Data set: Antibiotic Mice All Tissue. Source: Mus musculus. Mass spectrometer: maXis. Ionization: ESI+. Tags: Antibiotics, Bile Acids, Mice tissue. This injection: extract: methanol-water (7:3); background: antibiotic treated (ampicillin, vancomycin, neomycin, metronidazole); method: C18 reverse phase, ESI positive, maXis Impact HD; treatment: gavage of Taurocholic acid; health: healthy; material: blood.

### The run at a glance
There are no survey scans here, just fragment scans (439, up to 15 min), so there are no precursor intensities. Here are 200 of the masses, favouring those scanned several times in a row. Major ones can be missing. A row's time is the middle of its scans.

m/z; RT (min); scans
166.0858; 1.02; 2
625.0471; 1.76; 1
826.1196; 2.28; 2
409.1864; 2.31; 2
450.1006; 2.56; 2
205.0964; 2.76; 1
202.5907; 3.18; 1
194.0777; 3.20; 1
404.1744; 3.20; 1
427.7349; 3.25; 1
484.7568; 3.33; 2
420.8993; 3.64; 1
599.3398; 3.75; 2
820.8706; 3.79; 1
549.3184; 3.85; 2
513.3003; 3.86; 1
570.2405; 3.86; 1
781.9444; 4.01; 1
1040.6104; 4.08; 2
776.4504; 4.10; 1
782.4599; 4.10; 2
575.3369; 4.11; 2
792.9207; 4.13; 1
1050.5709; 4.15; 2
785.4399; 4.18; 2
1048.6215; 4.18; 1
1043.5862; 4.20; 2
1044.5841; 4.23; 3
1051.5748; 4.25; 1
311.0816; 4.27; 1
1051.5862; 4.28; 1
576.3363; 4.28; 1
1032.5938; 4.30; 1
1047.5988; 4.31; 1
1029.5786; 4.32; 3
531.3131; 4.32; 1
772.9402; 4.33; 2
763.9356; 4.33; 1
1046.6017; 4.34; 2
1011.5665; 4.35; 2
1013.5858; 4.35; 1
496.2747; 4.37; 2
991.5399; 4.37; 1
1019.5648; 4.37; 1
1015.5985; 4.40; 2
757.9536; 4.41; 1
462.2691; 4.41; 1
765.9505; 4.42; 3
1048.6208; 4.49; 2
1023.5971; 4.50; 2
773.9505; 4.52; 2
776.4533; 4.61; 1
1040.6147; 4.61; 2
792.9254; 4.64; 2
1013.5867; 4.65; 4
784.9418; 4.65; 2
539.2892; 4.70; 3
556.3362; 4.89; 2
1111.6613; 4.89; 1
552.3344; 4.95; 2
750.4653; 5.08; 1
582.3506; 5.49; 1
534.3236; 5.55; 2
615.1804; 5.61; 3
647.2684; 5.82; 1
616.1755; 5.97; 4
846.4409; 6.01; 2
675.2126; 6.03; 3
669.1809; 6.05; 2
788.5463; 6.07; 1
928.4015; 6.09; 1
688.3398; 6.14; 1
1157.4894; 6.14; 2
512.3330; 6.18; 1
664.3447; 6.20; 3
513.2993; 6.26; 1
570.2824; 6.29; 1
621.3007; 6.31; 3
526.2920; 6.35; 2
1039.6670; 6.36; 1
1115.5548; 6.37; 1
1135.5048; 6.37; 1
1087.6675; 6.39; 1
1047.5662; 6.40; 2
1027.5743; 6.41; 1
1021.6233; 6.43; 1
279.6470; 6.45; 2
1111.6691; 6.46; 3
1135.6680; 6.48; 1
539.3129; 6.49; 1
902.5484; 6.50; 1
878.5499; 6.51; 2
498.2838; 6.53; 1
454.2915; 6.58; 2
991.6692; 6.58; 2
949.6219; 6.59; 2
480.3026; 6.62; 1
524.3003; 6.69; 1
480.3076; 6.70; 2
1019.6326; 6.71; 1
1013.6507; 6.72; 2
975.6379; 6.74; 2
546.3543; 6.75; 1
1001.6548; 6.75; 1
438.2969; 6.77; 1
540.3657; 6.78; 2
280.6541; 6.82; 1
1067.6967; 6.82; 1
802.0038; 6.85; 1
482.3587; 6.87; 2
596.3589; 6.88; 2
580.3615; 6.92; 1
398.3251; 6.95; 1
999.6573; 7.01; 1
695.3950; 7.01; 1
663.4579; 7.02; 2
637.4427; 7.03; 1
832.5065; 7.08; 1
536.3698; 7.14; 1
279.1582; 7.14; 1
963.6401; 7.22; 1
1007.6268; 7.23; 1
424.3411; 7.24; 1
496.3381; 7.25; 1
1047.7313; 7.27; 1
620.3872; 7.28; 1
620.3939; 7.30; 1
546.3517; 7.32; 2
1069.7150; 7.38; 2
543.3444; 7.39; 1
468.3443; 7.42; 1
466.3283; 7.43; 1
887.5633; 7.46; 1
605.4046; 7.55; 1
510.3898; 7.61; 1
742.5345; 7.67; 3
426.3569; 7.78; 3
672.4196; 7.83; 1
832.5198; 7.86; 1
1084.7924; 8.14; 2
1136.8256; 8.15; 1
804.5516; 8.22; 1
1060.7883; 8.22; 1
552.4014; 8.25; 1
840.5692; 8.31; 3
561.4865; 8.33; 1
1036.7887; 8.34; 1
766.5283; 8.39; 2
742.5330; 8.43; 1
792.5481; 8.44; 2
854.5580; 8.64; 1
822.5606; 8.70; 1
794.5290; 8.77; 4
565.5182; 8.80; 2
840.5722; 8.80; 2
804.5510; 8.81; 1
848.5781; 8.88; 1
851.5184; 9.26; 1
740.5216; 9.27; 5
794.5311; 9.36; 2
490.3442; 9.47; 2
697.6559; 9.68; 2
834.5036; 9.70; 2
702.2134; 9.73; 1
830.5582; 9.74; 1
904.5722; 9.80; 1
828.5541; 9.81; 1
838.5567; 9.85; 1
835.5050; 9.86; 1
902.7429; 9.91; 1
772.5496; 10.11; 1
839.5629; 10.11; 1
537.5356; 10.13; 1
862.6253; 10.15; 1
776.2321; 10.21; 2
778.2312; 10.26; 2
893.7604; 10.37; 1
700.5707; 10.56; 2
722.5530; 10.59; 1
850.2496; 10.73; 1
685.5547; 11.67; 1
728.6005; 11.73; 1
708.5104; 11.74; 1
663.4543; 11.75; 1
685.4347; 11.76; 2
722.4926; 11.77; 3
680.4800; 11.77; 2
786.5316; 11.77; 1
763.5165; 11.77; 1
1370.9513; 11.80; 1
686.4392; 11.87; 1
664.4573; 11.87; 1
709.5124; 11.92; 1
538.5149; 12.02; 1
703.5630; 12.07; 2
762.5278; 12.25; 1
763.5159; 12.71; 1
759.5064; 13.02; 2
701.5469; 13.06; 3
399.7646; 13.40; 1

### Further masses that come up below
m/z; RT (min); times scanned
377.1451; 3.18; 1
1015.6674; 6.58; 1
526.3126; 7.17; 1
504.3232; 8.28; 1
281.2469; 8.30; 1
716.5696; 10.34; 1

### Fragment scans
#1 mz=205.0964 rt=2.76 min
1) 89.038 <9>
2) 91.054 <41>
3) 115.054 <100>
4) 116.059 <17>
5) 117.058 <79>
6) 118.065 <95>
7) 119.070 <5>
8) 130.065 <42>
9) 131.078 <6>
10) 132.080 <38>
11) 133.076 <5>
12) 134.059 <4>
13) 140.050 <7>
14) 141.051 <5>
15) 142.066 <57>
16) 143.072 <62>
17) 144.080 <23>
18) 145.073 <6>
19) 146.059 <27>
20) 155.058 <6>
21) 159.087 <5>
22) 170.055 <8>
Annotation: Level 2: Tryptophan | C11H12N2O2 | [M+H]+ | O=C(O)C(N)Cc1c[nH]c2ccccc12.
Peak assignments:
  146.059 C9H8NO+ loss of C2H5NO
  144.080 C10H10N+ loss of CH3NO2
  142.066 C10H8N+ loss of CH5NO2
  140.050 C10H6N+
  132.080 C9H10N+ loss of C2H3NO2
  130.065 C9H8N+ indolylmethyl (quinolinium)
  118.065 C8H8N+ loss of C3H5NO2
  115.054 C9H7+ loss of C2H6N2O2
  91.054 C7H7+
  89.038 C7H5+

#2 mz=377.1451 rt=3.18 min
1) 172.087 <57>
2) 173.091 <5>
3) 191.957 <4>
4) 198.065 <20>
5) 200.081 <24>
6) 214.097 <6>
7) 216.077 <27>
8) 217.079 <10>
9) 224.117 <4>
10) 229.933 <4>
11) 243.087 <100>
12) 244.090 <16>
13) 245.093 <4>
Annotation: Tentative: Riboflavin (C17H20N4O6, [M+H]+), C(C(O)C(O)C(O)CO)n1c2nc(=O)[nH]c(=O)c-2nc2cc(C)c(C)cc21, or a close isomer.
Peak assignments:
  216.077 C11H10N3O2+
  214.097 C12H12N3O+
  200.081 C11H10N3O+
  198.065 C11H8N3O+
  172.087 C10H10N3+

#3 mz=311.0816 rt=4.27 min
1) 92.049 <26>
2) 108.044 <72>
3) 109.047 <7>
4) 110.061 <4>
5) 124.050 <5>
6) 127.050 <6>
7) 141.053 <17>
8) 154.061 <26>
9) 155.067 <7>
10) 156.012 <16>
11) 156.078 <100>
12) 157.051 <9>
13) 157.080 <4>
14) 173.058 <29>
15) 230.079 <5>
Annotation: Neutral formula C12H14N4O4S ([M+H]+); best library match Sulfadimethoxine, SMILES COc1cc(NS(=O)(=O)c2ccc(N)cc2)nc(OC)n1. Alternative with the same formula: Sulfadoxine (COc1ncnc(NS(=O)(=O)c2ccc(N)cc2)c1OC).
Peak assignments:
  156.012 C6H6NO2S+
  154.061 C6H8N3O2+
  127.050 C5H7N2O2+
  124.050 C5H6N3O+
  108.044 C6H6NO+
  92.049 C6H6N+

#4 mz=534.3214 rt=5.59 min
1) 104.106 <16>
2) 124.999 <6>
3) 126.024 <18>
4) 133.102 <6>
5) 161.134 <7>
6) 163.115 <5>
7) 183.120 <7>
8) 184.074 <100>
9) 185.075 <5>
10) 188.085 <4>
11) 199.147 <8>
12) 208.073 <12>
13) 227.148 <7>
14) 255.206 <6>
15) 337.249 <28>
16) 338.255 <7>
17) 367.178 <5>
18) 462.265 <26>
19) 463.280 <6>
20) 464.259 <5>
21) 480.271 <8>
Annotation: A weak lead: PC 18:2, C26H48NO8P, [M+H]+. A better scan would help confirm this. (p = 0.61).
Peak assignments:
  480.271 C22H43NO8P+ loss of C4H6
  464.259 C25H39NO5P+
  463.280 C23H44O7P+ loss of C3H5NO
  462.265 C22H41NO7P+ loss of C4H8O
  208.073 C7H15NO4P+
  199.147 C15H19+
  133.102 C10H13+
  124.999 C2H6O4P+
  104.106 C5H14NO+

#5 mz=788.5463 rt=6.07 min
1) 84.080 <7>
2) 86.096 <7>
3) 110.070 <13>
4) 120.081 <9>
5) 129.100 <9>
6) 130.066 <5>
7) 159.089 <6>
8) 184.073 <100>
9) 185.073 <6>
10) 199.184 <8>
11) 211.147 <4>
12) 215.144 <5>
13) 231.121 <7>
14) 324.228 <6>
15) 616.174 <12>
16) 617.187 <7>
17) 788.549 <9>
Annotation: A weak lead: PS 36:2, C42H78NO10P, [M+H]+. A better scan would help confirm this. (p = 0.52).
Peak assignments:
  788.549 precursor
  324.228 C15H35NO4P+
  231.121 C11H19O5+
  215.144 C15H19O+
  130.066 C9H8N+
  120.081 C8H10N+
  86.096 C5H12N+
  84.080 C5H10N+

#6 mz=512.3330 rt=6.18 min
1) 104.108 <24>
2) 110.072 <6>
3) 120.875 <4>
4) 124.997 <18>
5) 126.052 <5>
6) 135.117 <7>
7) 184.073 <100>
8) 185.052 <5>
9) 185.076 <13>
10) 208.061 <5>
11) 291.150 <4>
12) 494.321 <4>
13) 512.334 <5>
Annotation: A weak lead: LPC 16:0;O, C24H50NO8P, [M+H]+. (p = 0.95).
Peak assignments:
  512.334 precursor
  494.321 C24H49NO7P+ loss of H2O
  208.061 C10H10NO4+
  135.117 C10H15+
  104.108 C5H14NO+

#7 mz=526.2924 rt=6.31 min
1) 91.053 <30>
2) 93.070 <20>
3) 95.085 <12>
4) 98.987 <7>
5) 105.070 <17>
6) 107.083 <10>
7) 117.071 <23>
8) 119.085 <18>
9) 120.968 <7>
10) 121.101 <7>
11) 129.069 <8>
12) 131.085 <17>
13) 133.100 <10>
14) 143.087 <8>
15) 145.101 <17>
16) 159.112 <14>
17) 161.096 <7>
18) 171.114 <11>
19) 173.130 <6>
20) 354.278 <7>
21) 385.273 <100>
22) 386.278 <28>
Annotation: Level 3: LPE 22:6 | C27H44NO7P | [M+H]+. Double-bond position and branching are not determined.
Peak assignments:
  385.273 C25H37O3+
  161.096 C11H13O+
  145.101 C11H13+
  143.087 C11H11+
  133.100 C10H13+
  131.085 C10H11+
  129.069 C10H9+
  121.101 C9H13+
  120.968 C2H2O4P+
  119.085 C9H11+
  117.071 C9H9+
  105.070 C8H9+
  95.085 C7H11+
  93.070 C7H9+
  91.053 C7H7+

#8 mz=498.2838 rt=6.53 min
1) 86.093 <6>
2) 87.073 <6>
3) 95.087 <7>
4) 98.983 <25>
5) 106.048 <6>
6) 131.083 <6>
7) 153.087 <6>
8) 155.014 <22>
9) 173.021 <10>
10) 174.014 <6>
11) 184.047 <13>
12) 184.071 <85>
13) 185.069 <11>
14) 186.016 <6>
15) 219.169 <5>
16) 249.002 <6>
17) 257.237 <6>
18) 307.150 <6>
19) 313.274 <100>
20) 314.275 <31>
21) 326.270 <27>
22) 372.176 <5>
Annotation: A weak lead: LPS 16:0, C22H44NO9P, [M+H]+. (p = 0.66).
Peak assignments:
  372.176 C14H31NO8P+
  326.270 C19H36NO3+
  313.274 C19H37O3+
  186.016 C3H9NO6P+
  173.021 C3H10O6P+
  98.983 H4O4P+

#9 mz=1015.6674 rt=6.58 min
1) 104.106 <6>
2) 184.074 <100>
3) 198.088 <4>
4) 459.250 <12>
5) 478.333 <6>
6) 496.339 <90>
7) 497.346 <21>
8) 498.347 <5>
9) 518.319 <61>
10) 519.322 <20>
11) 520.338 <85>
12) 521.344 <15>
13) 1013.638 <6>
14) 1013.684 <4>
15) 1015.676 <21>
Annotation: A weak lead: LPC 17:1, C25H50NO7P, [2M+H]+. This ion alone may not settle the call. (p = 0.64).
Peak assignments:
  1015.676 precursor
  198.088 C6H17NO4P+
  104.106 C5H14NO+

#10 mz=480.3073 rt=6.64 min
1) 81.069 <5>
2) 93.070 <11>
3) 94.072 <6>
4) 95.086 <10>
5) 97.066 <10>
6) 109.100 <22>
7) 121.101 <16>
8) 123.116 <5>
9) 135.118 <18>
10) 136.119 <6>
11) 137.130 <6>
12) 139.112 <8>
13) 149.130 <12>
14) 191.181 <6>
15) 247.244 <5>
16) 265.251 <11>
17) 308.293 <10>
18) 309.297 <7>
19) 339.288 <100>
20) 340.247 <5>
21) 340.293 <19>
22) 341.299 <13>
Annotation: [M+H]+ of LPE 18:1, C23H46NO7P (rule-based lipid annotation). The chain is known only by its carbons and double bonds.
Peak assignments:
  340.247 C19H34NO4+
  339.288 C21H39O3+
  308.293 C20H38NO+
  265.251 C18H33O+
  191.181 C14H23+
  139.112 C9H15O+
  135.118 C10H15+
  123.116 C9H15+
  121.101 C9H13+
  109.100 C8H13+
  97.066 C6H9O+
  95.086 C7H11+
  93.070 C7H9+
  81.069 C6H9+

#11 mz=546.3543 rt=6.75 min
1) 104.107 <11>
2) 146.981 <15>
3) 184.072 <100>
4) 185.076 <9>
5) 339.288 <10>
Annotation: A weak lead: LPC 20:3, C28H52NO7P, [M+H]+. (p = 0.63).
Peak assignments:
  339.288 C21H39O3+
  104.107 C5H14NO+

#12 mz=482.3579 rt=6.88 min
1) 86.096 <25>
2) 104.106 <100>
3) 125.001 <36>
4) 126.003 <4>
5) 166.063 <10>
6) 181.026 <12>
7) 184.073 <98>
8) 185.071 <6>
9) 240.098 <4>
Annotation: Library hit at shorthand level: LPC O-16:0 | C24H52NO6P | [M+H]+.
Peak assignments:
  166.063 C5H13NO3P+
  125.001 C2H6O4P+
  104.106 C5H14NO+
  86.096 C5H12N+

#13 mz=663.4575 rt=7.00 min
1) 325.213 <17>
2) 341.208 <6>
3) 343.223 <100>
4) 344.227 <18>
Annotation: [2M+Na]+, C20H32O3, CC1=CC(=O)CC2C1(C)CCC(C)C2(C)CCC(C)CC(=O)O, 5-(1,2,4a,5-tetramethyl-7-oxo-3,4,8,8a-tetrahydro-2H-naphthalen-1-yl)-3-methylpentanoic acid [level 2]

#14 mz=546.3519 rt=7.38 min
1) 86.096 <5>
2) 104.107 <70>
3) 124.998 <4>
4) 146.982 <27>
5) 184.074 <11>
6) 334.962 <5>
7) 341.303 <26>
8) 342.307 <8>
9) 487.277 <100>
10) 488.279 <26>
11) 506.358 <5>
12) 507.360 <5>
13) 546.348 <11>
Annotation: Tentative: LPC 18:0 (C26H54NO7P, [M+Na]+). Branching and the place of the chain on the backbone are not determined.
Peak assignments:
  546.348 precursor
  487.277 C23H45NaO7P+ loss of C3H9N
  341.303 C21H41O3+
  146.982 C2H5NaO4P+
  104.107 C5H14NO+
  86.096 C5H12N+

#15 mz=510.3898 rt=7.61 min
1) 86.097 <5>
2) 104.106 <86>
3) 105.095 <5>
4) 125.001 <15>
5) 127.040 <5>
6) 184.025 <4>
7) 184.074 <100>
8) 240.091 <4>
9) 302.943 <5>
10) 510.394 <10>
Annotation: Likely the lipid LPC O-18:0 (C26H56NO6P, [M+H]+). (p = 0.76).
Peak assignments:
  510.394 precursor
  127.040 C6H7O3+
  125.001 C2H6O4P+
  104.106 C5H14NO+
  86.097 C5H12N+

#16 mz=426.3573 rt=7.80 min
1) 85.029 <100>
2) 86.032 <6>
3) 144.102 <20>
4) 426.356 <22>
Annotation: [M+H]+ of CAR 18:1, C25H47NO4; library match, given at the level the spectrum supports.
Peak assignments:
  426.356 precursor
  144.102 C7H14NO2+
  85.029 C4H5O2+

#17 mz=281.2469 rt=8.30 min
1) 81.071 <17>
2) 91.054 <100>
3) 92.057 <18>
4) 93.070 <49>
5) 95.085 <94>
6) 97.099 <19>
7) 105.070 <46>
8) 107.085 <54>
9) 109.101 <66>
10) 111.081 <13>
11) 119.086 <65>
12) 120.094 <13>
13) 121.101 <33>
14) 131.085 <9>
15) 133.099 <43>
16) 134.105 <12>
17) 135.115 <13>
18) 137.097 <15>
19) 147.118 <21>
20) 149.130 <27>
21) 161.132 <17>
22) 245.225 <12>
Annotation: A weak lead: FA 18:2, C18H32O2, [M+H]+. (p = 0.56).
Peak assignments:
  245.225 C18H29+ loss of 2 H2O
  147.118 C11H15+
  137.097 C9H13O+
  131.085 C10H11+
  121.101 C9H13+
  119.086 C9H11+
  111.081 C7H11O+
  109.101 C8H13+
  107.085 C8H11+
  105.070 C8H9+
  95.085 C7H11+
  93.070 C7H9+
  91.054 C7H7+

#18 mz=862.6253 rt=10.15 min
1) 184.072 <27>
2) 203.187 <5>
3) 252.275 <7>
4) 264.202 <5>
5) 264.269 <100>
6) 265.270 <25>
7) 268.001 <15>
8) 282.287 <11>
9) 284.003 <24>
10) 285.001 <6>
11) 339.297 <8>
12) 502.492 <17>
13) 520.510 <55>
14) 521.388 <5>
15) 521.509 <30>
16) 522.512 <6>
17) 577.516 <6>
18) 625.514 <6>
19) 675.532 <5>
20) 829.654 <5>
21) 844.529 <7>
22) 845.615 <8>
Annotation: C46H87NO13, [M+H]+: Hex2Cer 18:1;O2/16:0 or an isomer (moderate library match).
Peak assignments:
  520.510 C34H66NO2+
  264.269 C18H34N+

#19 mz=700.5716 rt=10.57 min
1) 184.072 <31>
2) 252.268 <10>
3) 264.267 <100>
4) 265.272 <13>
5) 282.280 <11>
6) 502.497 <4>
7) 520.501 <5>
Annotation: hexosylceramide; HexCer 18:1;O2/16:0; C40H77NO8; [M+H]+.
Peak assignments:
  502.497 C34H64NO+
  282.280 C18H36NO+
  264.267 C18H34N+
  252.268 C17H34N+

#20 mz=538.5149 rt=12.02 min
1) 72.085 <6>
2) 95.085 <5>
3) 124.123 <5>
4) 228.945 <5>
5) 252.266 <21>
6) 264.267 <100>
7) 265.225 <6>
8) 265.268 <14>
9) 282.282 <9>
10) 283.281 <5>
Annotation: C34H67NO3, seen as [M+H]+: Cer 18:1;O2/16:0. Double-bond positions are not determined.
Peak assignments:
  264.267 C18H34N+
  252.266 C17H34N+

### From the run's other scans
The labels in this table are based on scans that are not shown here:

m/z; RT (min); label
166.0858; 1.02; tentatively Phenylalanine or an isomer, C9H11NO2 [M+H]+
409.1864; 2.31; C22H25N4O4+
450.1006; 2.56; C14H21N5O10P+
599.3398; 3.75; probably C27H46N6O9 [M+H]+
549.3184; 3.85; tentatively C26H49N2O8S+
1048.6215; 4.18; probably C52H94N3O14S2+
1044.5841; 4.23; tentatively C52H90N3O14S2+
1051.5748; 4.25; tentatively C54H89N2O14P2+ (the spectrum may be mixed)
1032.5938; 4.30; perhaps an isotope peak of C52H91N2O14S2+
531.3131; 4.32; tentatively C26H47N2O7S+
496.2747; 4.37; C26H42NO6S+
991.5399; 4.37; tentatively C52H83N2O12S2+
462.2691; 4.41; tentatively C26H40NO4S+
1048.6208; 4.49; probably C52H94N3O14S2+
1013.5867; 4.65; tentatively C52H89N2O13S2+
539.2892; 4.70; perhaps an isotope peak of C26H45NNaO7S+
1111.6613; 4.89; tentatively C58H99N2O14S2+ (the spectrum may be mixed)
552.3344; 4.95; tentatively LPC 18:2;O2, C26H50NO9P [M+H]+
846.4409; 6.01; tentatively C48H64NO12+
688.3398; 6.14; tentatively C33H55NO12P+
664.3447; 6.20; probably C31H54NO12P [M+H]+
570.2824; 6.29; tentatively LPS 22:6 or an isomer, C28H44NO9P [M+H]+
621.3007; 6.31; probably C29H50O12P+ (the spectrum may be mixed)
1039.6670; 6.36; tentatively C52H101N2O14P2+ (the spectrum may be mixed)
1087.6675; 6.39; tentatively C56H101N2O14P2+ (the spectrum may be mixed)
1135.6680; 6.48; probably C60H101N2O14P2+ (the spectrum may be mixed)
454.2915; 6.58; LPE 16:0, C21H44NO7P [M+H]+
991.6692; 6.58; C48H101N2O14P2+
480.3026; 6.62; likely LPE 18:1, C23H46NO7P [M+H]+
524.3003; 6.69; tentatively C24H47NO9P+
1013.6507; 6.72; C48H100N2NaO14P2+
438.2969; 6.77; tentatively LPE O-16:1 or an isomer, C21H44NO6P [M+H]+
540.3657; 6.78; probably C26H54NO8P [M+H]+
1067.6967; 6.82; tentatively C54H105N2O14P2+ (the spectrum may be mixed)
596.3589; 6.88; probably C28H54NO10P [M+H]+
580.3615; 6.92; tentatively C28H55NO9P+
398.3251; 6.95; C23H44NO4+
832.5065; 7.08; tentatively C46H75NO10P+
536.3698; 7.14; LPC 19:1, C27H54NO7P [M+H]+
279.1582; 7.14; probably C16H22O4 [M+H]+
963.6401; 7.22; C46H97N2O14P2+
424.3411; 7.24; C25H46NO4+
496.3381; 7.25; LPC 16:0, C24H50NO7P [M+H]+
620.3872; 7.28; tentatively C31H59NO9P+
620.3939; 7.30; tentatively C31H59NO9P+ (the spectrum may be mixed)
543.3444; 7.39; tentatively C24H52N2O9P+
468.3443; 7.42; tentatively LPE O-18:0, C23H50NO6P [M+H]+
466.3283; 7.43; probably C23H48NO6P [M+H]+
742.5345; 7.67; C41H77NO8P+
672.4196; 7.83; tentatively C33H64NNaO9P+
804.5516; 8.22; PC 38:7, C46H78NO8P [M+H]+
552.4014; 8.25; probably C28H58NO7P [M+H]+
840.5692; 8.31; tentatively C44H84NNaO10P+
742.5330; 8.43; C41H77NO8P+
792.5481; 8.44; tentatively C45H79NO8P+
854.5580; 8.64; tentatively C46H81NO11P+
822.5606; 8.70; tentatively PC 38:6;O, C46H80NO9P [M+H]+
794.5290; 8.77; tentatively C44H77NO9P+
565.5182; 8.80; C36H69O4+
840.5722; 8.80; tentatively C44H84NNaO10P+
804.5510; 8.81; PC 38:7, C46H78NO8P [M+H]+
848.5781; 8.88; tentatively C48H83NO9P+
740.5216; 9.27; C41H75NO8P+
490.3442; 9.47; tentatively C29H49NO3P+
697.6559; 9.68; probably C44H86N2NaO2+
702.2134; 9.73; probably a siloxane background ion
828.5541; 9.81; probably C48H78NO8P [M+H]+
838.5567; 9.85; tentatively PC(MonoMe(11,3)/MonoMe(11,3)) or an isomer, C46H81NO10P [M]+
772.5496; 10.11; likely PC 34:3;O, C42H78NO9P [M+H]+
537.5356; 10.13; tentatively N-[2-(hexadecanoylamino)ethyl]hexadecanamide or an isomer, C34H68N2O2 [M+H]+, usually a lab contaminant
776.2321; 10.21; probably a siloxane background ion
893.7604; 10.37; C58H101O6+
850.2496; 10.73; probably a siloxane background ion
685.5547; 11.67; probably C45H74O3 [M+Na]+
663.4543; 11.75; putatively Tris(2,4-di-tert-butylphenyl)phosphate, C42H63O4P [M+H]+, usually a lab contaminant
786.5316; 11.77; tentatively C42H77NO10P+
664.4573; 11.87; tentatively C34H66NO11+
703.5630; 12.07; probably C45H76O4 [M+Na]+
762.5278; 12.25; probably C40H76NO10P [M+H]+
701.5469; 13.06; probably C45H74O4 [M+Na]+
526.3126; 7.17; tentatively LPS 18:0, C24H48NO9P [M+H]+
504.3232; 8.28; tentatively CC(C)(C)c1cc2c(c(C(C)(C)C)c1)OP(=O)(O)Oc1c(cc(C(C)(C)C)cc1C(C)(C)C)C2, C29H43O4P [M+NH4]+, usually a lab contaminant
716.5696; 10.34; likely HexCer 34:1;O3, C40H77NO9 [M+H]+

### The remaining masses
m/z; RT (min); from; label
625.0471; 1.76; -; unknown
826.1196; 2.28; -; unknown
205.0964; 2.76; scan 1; putatively Tryptophan, C11H12N2O2 [M+H]+
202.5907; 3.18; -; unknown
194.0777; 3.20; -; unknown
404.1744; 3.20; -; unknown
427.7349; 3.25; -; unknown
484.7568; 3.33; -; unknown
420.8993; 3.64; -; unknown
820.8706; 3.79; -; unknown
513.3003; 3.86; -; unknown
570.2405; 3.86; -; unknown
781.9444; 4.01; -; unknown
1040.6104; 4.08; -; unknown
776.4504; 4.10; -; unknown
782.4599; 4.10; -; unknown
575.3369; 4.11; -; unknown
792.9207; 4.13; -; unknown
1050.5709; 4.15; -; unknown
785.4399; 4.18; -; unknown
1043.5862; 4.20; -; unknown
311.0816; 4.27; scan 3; putatively Sulfadimethoxine or an isomer, C12H14N4O4S [M+H]+, often an added standard
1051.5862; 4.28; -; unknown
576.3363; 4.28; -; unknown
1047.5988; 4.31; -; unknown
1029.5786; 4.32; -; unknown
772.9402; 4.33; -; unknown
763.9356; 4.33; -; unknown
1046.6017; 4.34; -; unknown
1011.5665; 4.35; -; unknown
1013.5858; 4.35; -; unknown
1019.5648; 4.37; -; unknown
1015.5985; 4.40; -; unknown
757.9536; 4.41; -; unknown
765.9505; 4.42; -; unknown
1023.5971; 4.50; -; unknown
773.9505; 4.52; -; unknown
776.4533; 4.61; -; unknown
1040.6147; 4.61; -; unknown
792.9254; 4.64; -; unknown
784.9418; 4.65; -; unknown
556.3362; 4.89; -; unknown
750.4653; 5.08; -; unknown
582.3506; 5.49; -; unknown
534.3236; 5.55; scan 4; tentatively PC 18:2, C26H48NO8P [M+H]+
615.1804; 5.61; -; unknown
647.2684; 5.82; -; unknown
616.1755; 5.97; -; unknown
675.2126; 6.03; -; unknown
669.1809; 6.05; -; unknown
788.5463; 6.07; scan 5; tentatively PS 36:2, C42H78NO10P [M+H]+
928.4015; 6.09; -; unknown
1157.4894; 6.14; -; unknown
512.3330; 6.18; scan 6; tentatively LPC 16:0;O, C24H50NO8P [M+H]+
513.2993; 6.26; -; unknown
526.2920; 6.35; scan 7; LPE 22:6, C27H44NO7P [M+H]+
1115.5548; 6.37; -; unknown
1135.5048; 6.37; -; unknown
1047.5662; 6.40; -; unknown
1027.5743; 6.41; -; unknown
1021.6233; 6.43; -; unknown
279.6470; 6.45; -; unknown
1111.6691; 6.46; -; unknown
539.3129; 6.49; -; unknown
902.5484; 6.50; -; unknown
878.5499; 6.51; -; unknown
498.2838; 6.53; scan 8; tentatively LPS 16:0, C22H44NO9P [M+H]+
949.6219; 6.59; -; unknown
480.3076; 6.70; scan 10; LPE 18:1, C23H46NO7P [M+H]+
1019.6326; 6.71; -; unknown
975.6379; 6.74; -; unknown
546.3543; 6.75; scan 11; tentatively LPC 20:3, C28H52NO7P [M+H]+
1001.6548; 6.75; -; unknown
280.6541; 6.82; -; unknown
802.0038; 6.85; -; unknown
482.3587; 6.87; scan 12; putatively LPC O-16:0, C24H52NO6P [M+H]+
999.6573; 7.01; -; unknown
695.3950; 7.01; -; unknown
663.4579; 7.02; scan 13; putatively 5-(1,2,4a,5-tetramethyl-7-oxo-3,4,8,8a-tetrahydro-2H-naphthalen-1-yl)-3-methylpentanoic acid, C20H32O3 [2M+Na]+
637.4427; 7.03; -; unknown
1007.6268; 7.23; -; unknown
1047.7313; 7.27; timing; probably [2M+H]+ of the molecule that gives 546.3517 (tentatively LPC 18:0 or an isomer)
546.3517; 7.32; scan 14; tentatively LPC 18:0 or an isomer, C26H54NO7P [M+Na]+
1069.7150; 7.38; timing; probably [2M+Na]+ of the molecule that gives 546.3517 (tentatively LPC 18:0 or an isomer)
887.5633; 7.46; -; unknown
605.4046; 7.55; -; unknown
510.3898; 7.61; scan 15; likely LPC O-18:0, C26H56NO6P [M+H]+
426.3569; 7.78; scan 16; putatively CAR 18:1, C25H47NO4 [M+H]+
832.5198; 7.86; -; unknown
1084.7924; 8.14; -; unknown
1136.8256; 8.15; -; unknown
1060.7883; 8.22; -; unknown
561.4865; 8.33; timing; probably [2M+H]+ of the molecule that gives 281.2469 (tentatively FA 18:2)
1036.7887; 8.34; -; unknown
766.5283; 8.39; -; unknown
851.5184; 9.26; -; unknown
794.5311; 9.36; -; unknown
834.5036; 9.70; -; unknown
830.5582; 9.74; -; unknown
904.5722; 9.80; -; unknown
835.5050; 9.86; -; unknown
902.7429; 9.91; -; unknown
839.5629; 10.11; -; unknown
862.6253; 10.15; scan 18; tentatively Hex2Cer 18:1;O2/16:0 or an isomer, C46H87NO13 [M+H]+
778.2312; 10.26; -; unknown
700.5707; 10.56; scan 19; HexCer 18:1;O2/16:0, C40H77NO8 [M+H]+
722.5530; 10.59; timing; probably [M+Na]+ of the molecule that gives 700.5707 (HexCer 18:1;O2/16:0)
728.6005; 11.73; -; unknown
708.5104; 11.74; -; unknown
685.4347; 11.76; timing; probably [M+Na]+ of the molecule that gives 663.4543 (putatively Tris(2,4-di-tert-butylphenyl)phosphate), usually a lab contaminant
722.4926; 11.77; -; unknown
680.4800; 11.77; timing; probably [M+NH4]+ of the molecule that gives 663.4543 (putatively Tris(2,4-di-tert-butylphenyl)phosphate), usually a lab contaminant
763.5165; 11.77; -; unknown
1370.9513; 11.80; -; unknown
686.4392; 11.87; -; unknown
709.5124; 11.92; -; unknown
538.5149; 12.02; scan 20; putatively Cer 18:1;O2/16:0, C34H67NO3 [M+H]+
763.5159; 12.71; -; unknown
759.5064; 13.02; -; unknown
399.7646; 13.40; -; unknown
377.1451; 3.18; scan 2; tentatively Riboflavin or an isomer, C17H20N4O6 [M+H]+
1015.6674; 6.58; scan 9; tentatively LPC 17:1, C25H50NO7P [2M+H]+
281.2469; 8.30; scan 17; tentatively FA 18:2, C18H32O2 [M+H]+

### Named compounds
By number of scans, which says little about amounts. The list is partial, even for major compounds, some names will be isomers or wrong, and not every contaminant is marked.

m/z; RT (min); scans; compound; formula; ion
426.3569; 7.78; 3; putatively CAR 18:1; C25H47NO4; [M+H]+
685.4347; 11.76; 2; putatively Tris(2,4-di-tert-butylphenyl)phosphate, usually a lab contaminant; C42H63O4P; probably [M+Na]+
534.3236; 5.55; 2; tentatively PC 18:2; C26H48NO8P; [M+H]+
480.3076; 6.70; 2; LPE 18:1; C23H46NO7P; [M+H]+
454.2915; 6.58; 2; LPE 16:0; C21H44NO7P; [M+H]+
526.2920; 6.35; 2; LPE 22:6; C27H44NO7P; [M+H]+
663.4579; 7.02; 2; putatively 5-(1,2,4a,5-tetramethyl-7-oxo-3,4,8,8a-tetrahydro-2H-naphthalen-1-yl)-3-methylpentanoic acid; C20H32O3; [2M+Na]+
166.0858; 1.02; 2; tentatively Phenylalanine or an isomer; C9H11NO2; [M+H]+
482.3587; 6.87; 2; putatively LPC O-16:0; C24H52NO6P; [M+H]+
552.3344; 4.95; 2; tentatively LPC 18:2;O2; C26H50NO9P; [M+H]+
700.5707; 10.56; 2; HexCer 18:1;O2/16:0; C40H77NO8; [M+H]+
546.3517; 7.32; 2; tentatively LPC 18:0 or an isomer; C26H54NO7P; [M+Na]+
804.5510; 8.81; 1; PC 38:7; C46H78NO8P; [M+H]+
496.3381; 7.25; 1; LPC 16:0; C24H50NO7P; [M+H]+
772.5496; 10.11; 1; likely PC 34:3;O; C42H78NO9P; [M+H]+
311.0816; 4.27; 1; putatively Sulfadimethoxine or an isomer, often an added standard; C12H14N4O4S; [M+H]+
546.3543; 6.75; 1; tentatively LPC 20:3; C28H52NO7P; [M+H]+
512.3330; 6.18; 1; tentatively LPC 16:0;O; C24H50NO8P; [M+H]+
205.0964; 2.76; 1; putatively Tryptophan; C11H12N2O2; [M+H]+
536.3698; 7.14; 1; LPC 19:1; C27H54NO7P; [M+H]+
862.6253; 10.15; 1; tentatively Hex2Cer 18:1;O2/16:0 or an isomer; C46H87NO13; [M+H]+
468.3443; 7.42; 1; tentatively LPE O-18:0; C23H50NO6P; [M+H]+
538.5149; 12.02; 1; putatively Cer 18:1;O2/16:0; C34H67NO3; [M+H]+
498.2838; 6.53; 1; tentatively LPS 16:0; C22H44NO9P; [M+H]+
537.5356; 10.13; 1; tentatively N-[2-(hexadecanoylamino)ethyl]hexadecanamide or an isomer, usually a lab contaminant; C34H68N2O2; [M+H]+
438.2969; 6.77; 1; tentatively LPE O-16:1 or an isomer; C21H44NO6P; [M+H]+
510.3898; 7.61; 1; likely LPC O-18:0; C26H56NO6P; [M+H]+
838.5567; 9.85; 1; tentatively PC(MonoMe(11,3)/MonoMe(11,3)) or an isomer; C46H81NO10P; [M]+
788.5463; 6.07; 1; tentatively PS 36:2; C42H78NO10P; [M+H]+
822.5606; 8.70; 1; tentatively PC 38:6;O; C46H80NO9P; [M+H]+
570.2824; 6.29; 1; tentatively LPS 22:6 or an isomer; C28H44NO9P; [M+H]+
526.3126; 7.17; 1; tentatively LPS 18:0; C24H48NO9P; [M+H]+
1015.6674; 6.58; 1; tentatively LPC 17:1; C25H50NO7P; [2M+H]+
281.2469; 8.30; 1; tentatively FA 18:2; C18H32O2; [M+H]+
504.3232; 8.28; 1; tentatively CC(C)(C)c1cc2c(c(C(C)(C)C)c1)OP(=O)(O)Oc1c(cc(C(C)(C)C)cc1C(C)(C)C)C2, usually a lab contaminant; C29H43O4P; [M+NH4]+
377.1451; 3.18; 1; tentatively Riboflavin or an isomer; C17H20N4O6; [M+H]+
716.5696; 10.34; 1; likely HexCer 34:1;O3; C40H77NO9; [M+H]+